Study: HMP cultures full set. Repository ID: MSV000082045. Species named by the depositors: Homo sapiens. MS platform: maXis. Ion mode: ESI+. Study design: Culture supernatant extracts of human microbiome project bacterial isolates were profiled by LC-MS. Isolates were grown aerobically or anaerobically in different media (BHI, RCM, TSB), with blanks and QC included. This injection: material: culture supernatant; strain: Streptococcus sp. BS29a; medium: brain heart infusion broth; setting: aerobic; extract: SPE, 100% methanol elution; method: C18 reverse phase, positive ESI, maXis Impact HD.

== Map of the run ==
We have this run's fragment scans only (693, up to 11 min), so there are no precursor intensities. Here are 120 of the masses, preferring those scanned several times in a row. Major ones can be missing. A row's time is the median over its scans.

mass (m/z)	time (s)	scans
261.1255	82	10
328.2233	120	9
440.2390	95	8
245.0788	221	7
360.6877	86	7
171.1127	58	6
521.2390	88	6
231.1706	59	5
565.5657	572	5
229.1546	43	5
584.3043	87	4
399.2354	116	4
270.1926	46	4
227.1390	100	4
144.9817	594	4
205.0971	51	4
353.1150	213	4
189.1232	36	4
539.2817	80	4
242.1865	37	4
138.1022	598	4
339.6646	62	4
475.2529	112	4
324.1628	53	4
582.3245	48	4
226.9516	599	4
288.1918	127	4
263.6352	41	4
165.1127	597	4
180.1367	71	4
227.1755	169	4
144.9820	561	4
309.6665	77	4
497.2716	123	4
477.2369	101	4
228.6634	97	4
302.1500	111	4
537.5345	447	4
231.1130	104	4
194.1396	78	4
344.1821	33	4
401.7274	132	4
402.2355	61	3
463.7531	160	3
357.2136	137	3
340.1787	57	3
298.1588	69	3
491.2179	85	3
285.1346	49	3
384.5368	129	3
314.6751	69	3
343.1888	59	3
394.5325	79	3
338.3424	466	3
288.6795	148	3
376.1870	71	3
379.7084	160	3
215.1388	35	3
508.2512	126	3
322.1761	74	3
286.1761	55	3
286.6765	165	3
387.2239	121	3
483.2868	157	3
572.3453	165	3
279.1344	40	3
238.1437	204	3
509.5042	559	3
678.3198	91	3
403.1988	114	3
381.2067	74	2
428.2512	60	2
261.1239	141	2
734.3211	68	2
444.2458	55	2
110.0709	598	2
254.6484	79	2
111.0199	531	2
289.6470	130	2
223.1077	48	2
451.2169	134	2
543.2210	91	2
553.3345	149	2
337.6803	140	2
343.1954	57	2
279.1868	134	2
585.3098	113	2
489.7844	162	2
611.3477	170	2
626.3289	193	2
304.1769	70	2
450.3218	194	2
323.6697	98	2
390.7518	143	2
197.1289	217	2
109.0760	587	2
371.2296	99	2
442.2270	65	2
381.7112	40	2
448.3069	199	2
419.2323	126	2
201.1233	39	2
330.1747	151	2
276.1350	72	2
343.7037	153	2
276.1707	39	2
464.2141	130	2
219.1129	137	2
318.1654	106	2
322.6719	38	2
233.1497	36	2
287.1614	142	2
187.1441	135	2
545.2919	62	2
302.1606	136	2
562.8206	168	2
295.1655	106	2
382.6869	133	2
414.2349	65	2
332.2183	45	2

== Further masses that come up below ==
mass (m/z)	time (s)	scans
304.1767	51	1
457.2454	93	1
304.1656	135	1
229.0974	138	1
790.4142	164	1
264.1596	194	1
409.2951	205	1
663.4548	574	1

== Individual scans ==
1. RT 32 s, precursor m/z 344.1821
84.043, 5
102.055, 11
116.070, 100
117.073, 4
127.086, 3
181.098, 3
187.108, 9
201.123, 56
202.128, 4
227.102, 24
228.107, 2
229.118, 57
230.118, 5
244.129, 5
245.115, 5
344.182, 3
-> [M+H]+ of C15H25N3O6; a weak lead is Val-Glu-Pro, CC(C)C(N)C(=O)NC(CCC(=O)O)C(=O)N1CCCC1C(=O)O or something close to it. Class: Carboxylic acids and derivatives.
Assigned peaks:
  84.043 C4H6NO+
  102.055 C4H8NO2+
  116.070 C5H10NO2+
  187.108 C8H15N2O3+
  201.123 C9H17N2O3+
  227.102 C10H15N2O4+
  229.118 C10H17N2O4+
  230.118 C14H16NO2+
  244.129 C10H18N3O4+

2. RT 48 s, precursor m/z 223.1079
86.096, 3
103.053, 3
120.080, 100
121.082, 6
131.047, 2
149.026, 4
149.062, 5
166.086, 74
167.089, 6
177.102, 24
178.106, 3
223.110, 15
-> Neutral formula C11H14N2O3 ([M+H]+); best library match Glycyl-L-phenylalanine, SMILES NCC(=O)NC(Cc1ccccc1)C(=O)O. (Carboxylic acids and derivatives).
Assigned peaks:
  103.053 C8H7+
  166.086 C9H12NO2+ from *NC(Cc1ccccc1)C(=O)O
  177.102 C10H13N2O+ (CH2O2 lost)

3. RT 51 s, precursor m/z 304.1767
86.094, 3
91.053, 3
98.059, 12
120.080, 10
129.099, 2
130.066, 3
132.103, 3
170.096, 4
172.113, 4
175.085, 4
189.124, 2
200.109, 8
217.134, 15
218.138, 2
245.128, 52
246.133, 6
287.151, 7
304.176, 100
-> Likely N=C(N)NCCCC1NC(=O)C(Cc2ccccc2)NC1=O or a close isomer (C15H21N5O2, [M+H]+). Class: Carboxylic acids and derivatives.
Assigned peaks:
  91.053 C7H7+
  98.059 C5H8NO+
  170.096 C12H12N+
  175.085 C10H11N2O+
  217.134 C13H17N2O+ (C2H5N3O lost)
  245.128 C14H17N2O2+ (CH5N3 lost)
  287.151 C15H19N4O2+ (NH3 lost)
  304.176 precursor

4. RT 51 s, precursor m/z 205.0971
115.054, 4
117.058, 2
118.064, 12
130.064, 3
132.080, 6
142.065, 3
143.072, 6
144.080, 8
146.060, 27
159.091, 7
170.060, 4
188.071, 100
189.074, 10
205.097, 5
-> Neutral formula C11H12N2O2 ([M+H]+); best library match Tryptophan, SMILES NC(Cc1c[nH]c2ccccc12)C(=O)O. Could also be O=C(O)CNCc1c[nH]c2ccccc12. Compound class: Organoheterocyclic compounds / Indoles and derivatives.
Assigned peaks:
  115.054 C9H7+ (C2H6N2O2 lost)
  118.064 C8H8N+ (C3H5NO2 lost)
  130.064 C9H8N+ (C2H5NO2 lost)
  132.080 C9H10N+ (C2H3NO2 lost)
  142.065 C10H8N+ (CH5NO2 lost)
  144.080 C10H10N+ (CH3NO2 lost)
  146.060 C9H8NO+ (C2H5NO lost)
  159.091 C10H11N2+ (CH2O2 lost)
  170.060 C11H8NO+ (H2O + NH3 lost)
  188.071 C11H10NO2+ (NH3 lost)
  205.097 precursor

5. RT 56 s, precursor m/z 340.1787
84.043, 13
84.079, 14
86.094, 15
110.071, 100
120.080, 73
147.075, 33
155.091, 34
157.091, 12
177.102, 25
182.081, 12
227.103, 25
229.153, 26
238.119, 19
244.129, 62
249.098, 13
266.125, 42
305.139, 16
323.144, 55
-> Likely Alogliptin, Cn1c(=O)cc(N2CCCC(N)C2)n(Cc2ccccc2C#N)c1=O or a close isomer (C18H21N5O2, [M+H]+). This scan alone may not settle the call.
Assigned peaks:
  84.043 C4H6NO+
  110.071 C5H8N3+
  177.102 C10H13N2O+
  227.103 C13H13N3O+•
  238.119 C14H14N4+•
  244.129 C13H16N4O+•
  305.139 C18H17N4O+ (H2O + NH3 lost)
Possible structures for C18H21N5O2 [M+H]+ (probability):
  Alogliptin, Cn1c(=O)cc(N2CCCC(N)C2)n(Cc2ccccc2C#N)c1=O 0.42
  none of these 0.58

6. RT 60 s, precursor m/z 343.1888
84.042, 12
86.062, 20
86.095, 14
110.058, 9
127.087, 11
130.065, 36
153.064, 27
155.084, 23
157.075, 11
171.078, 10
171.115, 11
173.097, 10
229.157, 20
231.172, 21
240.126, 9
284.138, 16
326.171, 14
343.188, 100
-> [M+H]+ of C17H22N6O2; a weak lead is NC(N)=NCCCC1NC(=O)C(Cc2c[nH]c3ccccc23)NC1=O or something close to it. Class: Indoles and derivatives. This scan alone may not settle the call.
Assigned peaks:
  86.095 C5H12N+
  110.058 C4H6N4+•
  127.087 C6H11N2O+
  130.065 C9H8N+
  153.064 C5H7N5O+•
  157.075 C10H9N2+
  171.078 C10H9N3+•
  171.115 C13H15+
  240.126 C15H16N2O+•
  284.138 C16H18N3O2+ (CH5N3 lost)
  343.188 precursor

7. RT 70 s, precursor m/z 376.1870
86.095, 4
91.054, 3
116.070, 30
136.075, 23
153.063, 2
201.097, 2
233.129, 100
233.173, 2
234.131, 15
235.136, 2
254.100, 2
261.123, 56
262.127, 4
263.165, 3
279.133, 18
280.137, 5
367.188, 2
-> Likely Pro-Tyr-Pro, O=C(NC(Cc1ccc(O)cc1)C(=O)N1CCCC1C(=O)O)C1CCCN1 or a close isomer (C19H25N3O5, [M+H]+).
Assigned peaks:
  86.095 C5H12N+
  116.070 C5H10NO2+
  136.075 C8H10NO+
  233.129 C13H17N2O2+
  261.123 C14H17N2O3+
  279.133 C14H19N2O4+ (C5H7NO lost)

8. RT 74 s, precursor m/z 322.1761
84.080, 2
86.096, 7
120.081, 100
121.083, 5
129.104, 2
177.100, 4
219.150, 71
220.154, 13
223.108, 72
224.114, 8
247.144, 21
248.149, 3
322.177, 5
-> Likely Val-Phe-Gly, CC(C)C(N)C(=O)NC(Cc1ccccc1)C(=O)NCC(=O)O or a close isomer (C16H23N3O4, [M+H]+). Class: Polypeptides.
Assigned peaks:
  86.096 C5H12N+
  177.100 C10H13N2O+
  219.150 C13H19N2O+
  223.108 C11H15N2O3+ (C5H9NO lost)
  247.144 C14H19N2O2+ (C2H5NO2 lost)
  322.177 precursor

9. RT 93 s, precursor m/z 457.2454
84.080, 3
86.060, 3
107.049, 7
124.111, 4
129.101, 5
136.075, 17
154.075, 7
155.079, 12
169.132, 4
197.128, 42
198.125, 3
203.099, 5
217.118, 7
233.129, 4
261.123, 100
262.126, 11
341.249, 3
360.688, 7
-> [M+H]+ of C24H32N4O5; a weak lead is Mabetailiamide, CC(C)C1NC(=O)C2CCCN2C(=O)C(Cc2ccc(O)cc2)NC(=O)C2CCCN2C1=O or something close to it. Class: Carboxylic acids and derivatives.
Assigned peaks:
  107.049 C7H7O+
  129.101 C6H13N2O+
  136.075 C8H10NO+
  169.132 C9H17N2O+
  197.128 C10H17N2O2+
  217.118 C9H17N2O4+
  261.123 C14H17N2O3+

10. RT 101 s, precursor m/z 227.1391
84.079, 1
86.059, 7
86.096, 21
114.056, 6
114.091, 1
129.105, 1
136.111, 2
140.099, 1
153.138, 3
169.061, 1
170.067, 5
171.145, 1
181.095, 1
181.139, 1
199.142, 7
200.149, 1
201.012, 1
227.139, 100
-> [M+H]+ of C11H18N2O3. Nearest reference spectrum cyclo(L-Leu-L-4-Hyp), CC(C)CC1NC(=O)C2CC(O)CN2C1=O; the fit is partial, so an isomer is as likely. Compound class: Carboxylic acids and derivatives.
Assigned peaks:
  86.059 C4H8NO+
  86.096 C5H12N+
  114.091 C6H12NO+
  136.111 C9H14N+ (C2H5NO3 lost)
  153.138 C9H17N2+ (C2H2O3 lost)
  199.142 C10H19N2O2+ (CO lost)
  227.139 precursor

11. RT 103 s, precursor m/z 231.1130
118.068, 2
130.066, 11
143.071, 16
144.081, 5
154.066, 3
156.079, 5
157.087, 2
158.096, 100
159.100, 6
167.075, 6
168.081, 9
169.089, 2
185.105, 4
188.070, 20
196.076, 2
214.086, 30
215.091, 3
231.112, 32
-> C13H14N2O2, seen as [M+H]+. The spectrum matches Tetrahydroharman-3-carboxylic acid, CC1NC(C(=O)O)Cc2c1[nH]c1ccccc21 (MSI level 2). Belongs to Harmala alkaloids.
Assigned peaks:
  143.071 C10H9N+•
  144.081 C10H10N+ (C3H5NO2 lost)
  156.079 C11H10N+ (C2H5NO2 lost)
  158.096 C11H12N+ (C2H3NO2 lost)
  168.081 C12H10N+ (CH5NO2 lost)
  185.105 C12H13N2+ (CH2O2 lost)
  188.070 C11H10NO2+ (C2H5N lost)
  196.076 C13H10NO+ (H2O + NH3 lost)
  214.086 C13H12NO2+ (NH3 lost)
  231.112 precursor

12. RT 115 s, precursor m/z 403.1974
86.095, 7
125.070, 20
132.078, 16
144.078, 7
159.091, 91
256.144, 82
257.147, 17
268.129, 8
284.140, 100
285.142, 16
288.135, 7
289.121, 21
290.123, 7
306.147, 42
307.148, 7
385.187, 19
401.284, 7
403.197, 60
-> [M+H]+ of C20H26N4O5; a weak lead is CC(O)C(NC(=O)C(Cc1c[nH]c2ccccc12)NC(=O)C1CCCN1)C(=O)O or something close to it. Class: Carboxylic acids and derivatives.
Assigned peaks:
  86.095 C5H12N+
  125.070 C6H9N2O+
  159.091 C10H11N2+
  256.144 C15H18N3O+
  268.129 C12H18N3O4+
  289.121 C18H15N3O+•
  306.147 C18H18N4O+•
  385.187 C20H25N4O4+ (H2O lost)
  403.197 precursor

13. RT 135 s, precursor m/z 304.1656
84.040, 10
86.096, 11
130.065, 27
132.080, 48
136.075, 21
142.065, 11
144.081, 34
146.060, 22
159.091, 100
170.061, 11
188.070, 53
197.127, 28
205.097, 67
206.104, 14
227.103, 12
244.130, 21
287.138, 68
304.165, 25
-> [M+H]+ of C16H21N3O3; a weak lead is tryptophylvaline, CC(C)C(NC(=O)C(N)Cc1c[nH]c2ccccc12)C(=O)O or something close to it. Class: Carboxylic acids and derivatives.
Assigned peaks:
  86.096 C5H12N+
  130.065 C9H8N+
  132.080 C9H10N+
  136.075 C8H10NO+
  142.065 C10H8N+
  144.081 C10H10N+
  146.060 C9H8NO+
  159.091 C10H11N2+
  188.070 C11H10NO2+
  197.127 C10H17N2O2+
  205.097 C11H13N2O2+ (C5H9NO lost)
  206.104 C11H14N2O2+•
  227.103 C13H13N3O+•
  244.130 C15H18NO2+ (CH4N2O lost)
  287.138 C16H19N2O3+ (NH3 lost)
  304.165 precursor

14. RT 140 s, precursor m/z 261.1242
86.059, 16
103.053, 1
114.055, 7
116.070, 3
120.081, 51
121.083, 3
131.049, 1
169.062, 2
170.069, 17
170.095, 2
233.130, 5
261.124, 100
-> Tentative: cyclo(Phe-4-Hyp) (C14H16N2O3, [M+H]+), O=C1NC(Cc2ccccc2)C(=O)N2CC(O)CC12, or a close isomer. (Carboxylic acids and derivatives).
Assigned peaks:
  103.053 C8H7+
  114.055 C5H8NO2+
  131.049 C9H7O+
  170.069 C7H10N2O3+•
  261.124 precursor

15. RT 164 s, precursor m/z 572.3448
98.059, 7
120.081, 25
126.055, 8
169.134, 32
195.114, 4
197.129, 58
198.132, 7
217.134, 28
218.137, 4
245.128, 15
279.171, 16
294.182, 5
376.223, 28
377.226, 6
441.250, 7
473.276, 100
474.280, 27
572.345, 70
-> [M+H]+ of C30H45N5O6; a weak lead is CC(C)CC(NC(=O)C(Cc1ccccc1)NC(=O)C1CCCN1C(=O)C1CCCN1C(=O)C(N)C(C)C)C(=O)O or something close to it. Class: Polypeptides.
Assigned peaks:
  98.059 C5H8NO+
  126.055 C6H8NO2+
  169.134 C9H17N2O+
  197.129 C10H17N2O2+
  217.134 C13H17N2O+
  245.128 C14H17N2O2+
  572.345 precursor

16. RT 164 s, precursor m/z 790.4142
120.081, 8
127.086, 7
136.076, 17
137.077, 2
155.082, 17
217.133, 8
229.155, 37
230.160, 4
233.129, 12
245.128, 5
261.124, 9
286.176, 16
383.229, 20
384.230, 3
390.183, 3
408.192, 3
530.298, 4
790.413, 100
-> Likely CCC(C)C(NC(=O)C1CCCN1C(=O)CNC(=O)C1CCCN1C(=O)C(Cc1ccccc1)NC(=O)C1CCCN1C(=O)C(N)Cc1ccc(O)cc1)C(=O)O or a close isomer (C41H55N7O9, [M+H]+).
Assigned peaks:
  127.086 C6H11N2O+
  136.076 C8H10NO+
  155.082 C7H11N2O2+
  217.133 C13H17N2O+
  229.155 C11H21N2O3+
  233.129 C13H17N2O2+
  245.128 C14H17N2O2+
  261.124 C14H17N2O3+
  790.413 precursor

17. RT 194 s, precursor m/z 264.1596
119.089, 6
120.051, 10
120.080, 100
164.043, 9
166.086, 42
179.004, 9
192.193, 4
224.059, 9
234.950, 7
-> [M+H]+ of C15H21NO3; best candidate, uncertain: Phe-C6:0, CCCCCC(=O)NC(Cc1ccccc1)C(=O)O. Class: Carboxylic acids and derivatives.
Assigned peaks:
  166.086 C9H12NO2+ (C6H10O lost)
Possible structures for C15H21NO3 [M+H]+ (probability):
  Phe-C6:0, CCCCCC(=O)NC(Cc1ccccc1)C(=O)O 0.57
  2-(4-methylpentanoylamino)-3-phenylpropanoic acid, CC(C)CCC(=O)NC(Cc1ccccc1)C(=O)O 0.27
  none of these 0.16

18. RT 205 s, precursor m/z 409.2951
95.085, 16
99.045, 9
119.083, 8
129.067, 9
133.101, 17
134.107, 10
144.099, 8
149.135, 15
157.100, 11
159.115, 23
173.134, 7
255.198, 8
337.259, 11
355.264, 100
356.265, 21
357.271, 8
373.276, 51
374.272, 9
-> [M+H]+ of C24H40O5; a weak lead is Muricholic acid, CC(CCC(=O)O)C1CCC2C3C(O)C(O)C4CC(O)CCC4(C)C3CCC12C or something close to it. Class: Steroids and steroid derivatives.
Assigned peaks:
  95.085 C7H11+
  99.045 C5H7O2+
  133.101 C10H13+
  157.100 C12H13+
  159.115 C12H15+
  355.264 C24H35O2+ (3 H2O lost)
Possible structures for C24H40O5 [M+H]+ (probability):
  Muricholic acid, CC(CCC(=O)O)C1CCC2C3C(O)C(O)C4CC(O)CCC4(C)C3CCC12C 0.26
  none of these 0.74

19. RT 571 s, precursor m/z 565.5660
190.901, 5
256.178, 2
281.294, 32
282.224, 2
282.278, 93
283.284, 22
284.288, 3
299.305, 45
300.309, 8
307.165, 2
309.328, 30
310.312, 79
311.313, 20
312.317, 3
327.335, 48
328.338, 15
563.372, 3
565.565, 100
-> Likely N-[2-(hexadecanoylamino)ethyl]octadecanamide, CCCCCCCCCCCCCCCCCC(=O)NCCNC(=O)CCCCCCCCCCCCCCC or a close isomer (C36H72N2O2, [M+H]+). Class: Fatty Acyls. This scan alone may not settle the call.
Assigned peaks:
  281.294 C18H37N2+
  282.278 C18H36NO+
  299.305 C18H39N2O+
  327.335 C20H43N2O+
  565.565 precursor

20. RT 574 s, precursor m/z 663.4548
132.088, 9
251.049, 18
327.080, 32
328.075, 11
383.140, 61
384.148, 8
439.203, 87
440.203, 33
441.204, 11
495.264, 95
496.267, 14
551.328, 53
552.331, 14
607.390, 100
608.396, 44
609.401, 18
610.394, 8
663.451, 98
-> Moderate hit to Tris(2,4-di-tert-butylphenyl)phosphate, CC(C)(C)c1cc(C(C)(C)C)ccc1OP(=O)(Oc1ccc(C(C)(C)C)cc1C(C)(C)C)Oc1ccc(C(C)(C)C)cc1C(C)(C)C; C42H63O4P as [M+H]+. The formula is firmer than the structure. Belongs to Organic acids and derivatives / Organic phosphoric acids and derivatives.
Assigned peaks:
  383.140 C22H24O4P+
  439.203 C26H32O4P+
  495.264 C30H40O4P+
  551.328 C34H48O4P+
  607.390 C38H56O4P+ (C4H8 lost)
  663.451 precursor

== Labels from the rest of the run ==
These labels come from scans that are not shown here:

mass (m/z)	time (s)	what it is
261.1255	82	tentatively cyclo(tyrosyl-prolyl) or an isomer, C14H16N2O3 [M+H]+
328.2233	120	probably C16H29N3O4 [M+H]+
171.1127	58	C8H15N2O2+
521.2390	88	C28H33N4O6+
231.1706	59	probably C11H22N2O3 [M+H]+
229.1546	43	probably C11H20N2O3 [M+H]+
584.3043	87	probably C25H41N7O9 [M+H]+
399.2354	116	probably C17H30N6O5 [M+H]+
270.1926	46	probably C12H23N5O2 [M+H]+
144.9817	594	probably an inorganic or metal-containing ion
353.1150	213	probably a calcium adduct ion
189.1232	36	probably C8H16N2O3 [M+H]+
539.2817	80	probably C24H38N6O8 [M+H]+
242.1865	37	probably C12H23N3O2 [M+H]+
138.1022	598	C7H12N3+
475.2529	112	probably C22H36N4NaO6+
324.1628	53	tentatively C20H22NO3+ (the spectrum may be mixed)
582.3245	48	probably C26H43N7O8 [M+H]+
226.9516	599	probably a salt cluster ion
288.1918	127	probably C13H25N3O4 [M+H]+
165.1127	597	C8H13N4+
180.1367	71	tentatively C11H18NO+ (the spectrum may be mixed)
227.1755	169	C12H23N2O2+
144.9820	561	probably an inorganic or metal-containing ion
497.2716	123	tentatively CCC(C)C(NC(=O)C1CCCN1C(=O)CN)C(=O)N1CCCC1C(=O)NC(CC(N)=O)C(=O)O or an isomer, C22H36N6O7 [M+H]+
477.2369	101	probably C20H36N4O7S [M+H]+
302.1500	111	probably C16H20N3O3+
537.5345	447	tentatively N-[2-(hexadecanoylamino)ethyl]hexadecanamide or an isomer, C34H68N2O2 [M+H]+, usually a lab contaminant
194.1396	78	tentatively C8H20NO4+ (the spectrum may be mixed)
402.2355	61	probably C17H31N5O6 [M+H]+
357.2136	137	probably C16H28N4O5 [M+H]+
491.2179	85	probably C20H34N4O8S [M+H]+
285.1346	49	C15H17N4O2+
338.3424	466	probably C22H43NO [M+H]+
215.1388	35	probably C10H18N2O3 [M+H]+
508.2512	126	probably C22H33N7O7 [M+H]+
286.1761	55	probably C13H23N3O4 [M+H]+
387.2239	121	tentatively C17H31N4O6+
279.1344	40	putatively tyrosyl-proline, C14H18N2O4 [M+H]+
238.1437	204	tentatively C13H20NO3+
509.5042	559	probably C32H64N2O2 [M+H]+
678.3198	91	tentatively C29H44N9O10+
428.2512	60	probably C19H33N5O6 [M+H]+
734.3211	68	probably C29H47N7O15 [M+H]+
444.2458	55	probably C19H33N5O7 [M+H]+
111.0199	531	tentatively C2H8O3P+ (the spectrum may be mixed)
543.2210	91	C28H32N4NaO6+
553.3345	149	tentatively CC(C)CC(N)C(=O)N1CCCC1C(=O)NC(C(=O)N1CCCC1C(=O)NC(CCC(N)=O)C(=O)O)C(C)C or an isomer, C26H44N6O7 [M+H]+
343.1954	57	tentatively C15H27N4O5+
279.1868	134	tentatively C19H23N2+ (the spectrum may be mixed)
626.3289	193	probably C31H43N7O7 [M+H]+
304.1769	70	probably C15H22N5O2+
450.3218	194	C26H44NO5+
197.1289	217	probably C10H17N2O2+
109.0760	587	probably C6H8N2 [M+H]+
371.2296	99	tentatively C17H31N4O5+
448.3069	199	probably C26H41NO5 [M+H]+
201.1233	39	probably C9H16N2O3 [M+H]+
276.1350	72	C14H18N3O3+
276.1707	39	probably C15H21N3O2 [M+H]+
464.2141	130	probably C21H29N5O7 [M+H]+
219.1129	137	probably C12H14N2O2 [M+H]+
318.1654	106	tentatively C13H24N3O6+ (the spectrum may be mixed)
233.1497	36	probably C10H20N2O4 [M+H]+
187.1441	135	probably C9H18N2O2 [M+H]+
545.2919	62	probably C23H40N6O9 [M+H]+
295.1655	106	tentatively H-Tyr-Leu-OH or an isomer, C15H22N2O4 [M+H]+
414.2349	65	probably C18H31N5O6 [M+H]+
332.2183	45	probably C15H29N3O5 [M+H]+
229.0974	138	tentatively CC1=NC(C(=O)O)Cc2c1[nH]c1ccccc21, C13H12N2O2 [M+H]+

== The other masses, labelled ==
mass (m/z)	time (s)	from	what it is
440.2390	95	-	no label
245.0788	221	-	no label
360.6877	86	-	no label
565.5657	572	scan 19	likely N-[2-(hexadecanoylamino)ethyl]octadecanamide or an isomer, C36H72N2O2 [M+H]+, usually a lab contaminant
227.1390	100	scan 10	tentatively cyclo(L-Leu-L-4-Hyp) or an isomer, C11H18N2O3 [M+H]+
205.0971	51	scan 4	putatively Tryptophan or an isomer, C11H12N2O2 [M+H]+
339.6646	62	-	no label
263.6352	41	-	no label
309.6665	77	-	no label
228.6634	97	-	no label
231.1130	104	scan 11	putatively Tetrahydroharman-3-carboxylic acid, C13H14N2O2 [M+H]+
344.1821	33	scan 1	tentatively Val-Glu-Pro or an isomer, C15H25N3O6 [M+H]+
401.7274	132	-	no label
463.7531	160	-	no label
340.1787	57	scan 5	likely Alogliptin or an isomer, C18H21N5O2 [M+H]+
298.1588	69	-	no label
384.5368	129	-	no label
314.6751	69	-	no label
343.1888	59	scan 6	tentatively NC(N)=NCCCC1NC(=O)C(Cc2c[nH]c3ccccc23)NC1=O or an isomer, C17H22N6O2 [M+H]+
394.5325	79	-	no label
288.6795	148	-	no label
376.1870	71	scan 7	likely Pro-Tyr-Pro or an isomer, C19H25N3O5 [M+H]+
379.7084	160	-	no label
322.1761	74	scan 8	likely Val-Phe-Gly or an isomer, C16H23N3O4 [M+H]+
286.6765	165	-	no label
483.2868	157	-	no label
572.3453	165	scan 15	tentatively CC(C)CC(NC(=O)C(Cc1ccccc1)NC(=O)C1CCCN1C(=O)C1CCCN1C(=O)C(N)C(C)C)C(=O)O or an isomer, C30H45N5O6 [M+H]+
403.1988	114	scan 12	tentatively CC(O)C(NC(=O)C(Cc1c[nH]c2ccccc12)NC(=O)C1CCCN1)C(=O)O or an isomer, C20H26N4O5 [M+H]+
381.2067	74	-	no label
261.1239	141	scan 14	tentatively cyclo(Phe-4-Hyp) or an isomer, C14H16N2O3 [M+H]+
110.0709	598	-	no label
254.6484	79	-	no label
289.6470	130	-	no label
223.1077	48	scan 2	putatively Glycyl-L-phenylalanine, C11H14N2O3 [M+H]+
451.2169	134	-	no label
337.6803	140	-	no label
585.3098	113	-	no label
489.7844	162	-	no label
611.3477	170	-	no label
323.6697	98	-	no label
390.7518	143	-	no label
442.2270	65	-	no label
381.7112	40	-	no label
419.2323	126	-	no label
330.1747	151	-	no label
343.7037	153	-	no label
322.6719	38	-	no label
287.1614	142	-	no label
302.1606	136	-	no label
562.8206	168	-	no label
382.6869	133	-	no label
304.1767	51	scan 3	likely N=C(N)NCCCC1NC(=O)C(Cc2ccccc2)NC1=O or an isomer, C15H21N5O2 [M+H]+
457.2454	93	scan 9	tentatively Mabetailiamide or an isomer, C24H32N4O5 [M+H]+
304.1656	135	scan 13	tentatively tryptophylvaline or an isomer, C16H21N3O3 [M+H]+
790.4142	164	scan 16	likely CCC(C)C(NC(=O)C1CCCN1C(=O)CNC(=O)C1CCCN1C(=O)C(Cc1ccccc1)NC(=O)C1CCCN1C(=O)C(N)Cc1ccc(O)cc1)C(=O)O or an isomer, C41H55N7O9 [M+H]+
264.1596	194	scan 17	tentatively Phe-C6:0, C15H21NO3 [M+H]+
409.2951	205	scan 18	tentatively Muricholic acid or an isomer, C24H40O5 [M+H]+
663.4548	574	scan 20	tentatively Tris(2,4-di-tert-butylphenyl)phosphate or an isomer, C42H63O4P [M+H]+, usually a lab contaminant

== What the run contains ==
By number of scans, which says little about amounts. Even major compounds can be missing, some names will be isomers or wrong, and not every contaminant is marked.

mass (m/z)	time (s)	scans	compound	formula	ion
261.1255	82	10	tentatively cyclo(tyrosyl-prolyl) or an isomer	C14H16N2O3	[M+H]+
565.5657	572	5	likely N-[2-(hexadecanoylamino)ethyl]octadecanamide or an isomer, usually a lab contaminant	C36H72N2O2	[M+H]+
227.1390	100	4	tentatively cyclo(L-Leu-L-4-Hyp) or an isomer	C11H18N2O3	[M+H]+
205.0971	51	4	putatively Tryptophan or an isomer	C11H12N2O2	[M+H]+
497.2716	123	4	tentatively CCC(C)C(NC(=O)C1CCCN1C(=O)CN)C(=O)N1CCCC1C(=O)NC(CC(N)=O)C(=O)O or an isomer	C22H36N6O7	[M+H]+
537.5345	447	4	tentatively N-[2-(hexadecanoylamino)ethyl]hexadecanamide or an isomer, usually a lab contaminant	C34H68N2O2	[M+H]+
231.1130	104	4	putatively Tetrahydroharman-3-carboxylic acid	C13H14N2O2	[M+H]+
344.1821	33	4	tentatively Val-Glu-Pro or an isomer	C15H25N3O6	[M+H]+
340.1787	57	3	likely Alogliptin or an isomer	C18H21N5O2	[M+H]+
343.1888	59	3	tentatively NC(N)=NCCCC1NC(=O)C(Cc2c[nH]c3ccccc23)NC1=O or an isomer	C17H22N6O2	[M+H]+
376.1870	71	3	likely Pro-Tyr-Pro or an isomer	C19H25N3O5	[M+H]+
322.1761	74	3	likely Val-Phe-Gly or an isomer	C16H23N3O4	[M+H]+
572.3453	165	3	tentatively CC(C)CC(NC(=O)C(Cc1ccccc1)NC(=O)C1CCCN1C(=O)C1CCCN1C(=O)C(N)C(C)C)C(=O)O or an isomer	C30H45N5O6	[M+H]+
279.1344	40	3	putatively tyrosyl-proline	C14H18N2O4	[M+H]+
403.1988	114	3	tentatively CC(O)C(NC(=O)C(Cc1c[nH]c2ccccc12)NC(=O)C1CCCN1)C(=O)O or an isomer	C20H26N4O5	[M+H]+
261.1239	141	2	tentatively cyclo(Phe-4-Hyp) or an isomer	C14H16N2O3	[M+H]+
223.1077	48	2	putatively Glycyl-L-phenylalanine	C11H14N2O3	[M+H]+
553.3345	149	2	tentatively CC(C)CC(N)C(=O)N1CCCC1C(=O)NC(C(=O)N1CCCC1C(=O)NC(CCC(N)=O)C(=O)O)C(C)C or an isomer	C26H44N6O7	[M+H]+
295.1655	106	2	tentatively H-Tyr-Leu-OH or an isomer	C15H22N2O4	[M+H]+
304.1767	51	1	likely N=C(N)NCCCC1NC(=O)C(Cc2ccccc2)NC1=O or an isomer	C15H21N5O2	[M+H]+
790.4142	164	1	likely CCC(C)C(NC(=O)C1CCCN1C(=O)CNC(=O)C1CCCN1C(=O)C(Cc1ccccc1)NC(=O)C1CCCN1C(=O)C(N)Cc1ccc(O)cc1)C(=O)O or an isomer	C41H55N7O9	[M+H]+
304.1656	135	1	tentatively tryptophylvaline or an isomer	C16H21N3O3	[M+H]+
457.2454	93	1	tentatively Mabetailiamide or an isomer	C24H32N4O5	[M+H]+
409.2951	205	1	tentatively Muricholic acid or an isomer	C24H40O5	[M+H]+
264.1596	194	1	tentatively Phe-C6:0	C15H21NO3	[M+H]+
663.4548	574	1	tentatively Tris(2,4-di-tert-butylphenyl)phosphate or an isomer, usually a lab contaminant	C42H63O4P	[M+H]+
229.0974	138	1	tentatively CC1=NC(C(=O)O)Cc2c1[nH]c1ccccc21	C13H12N2O2	[M+H]+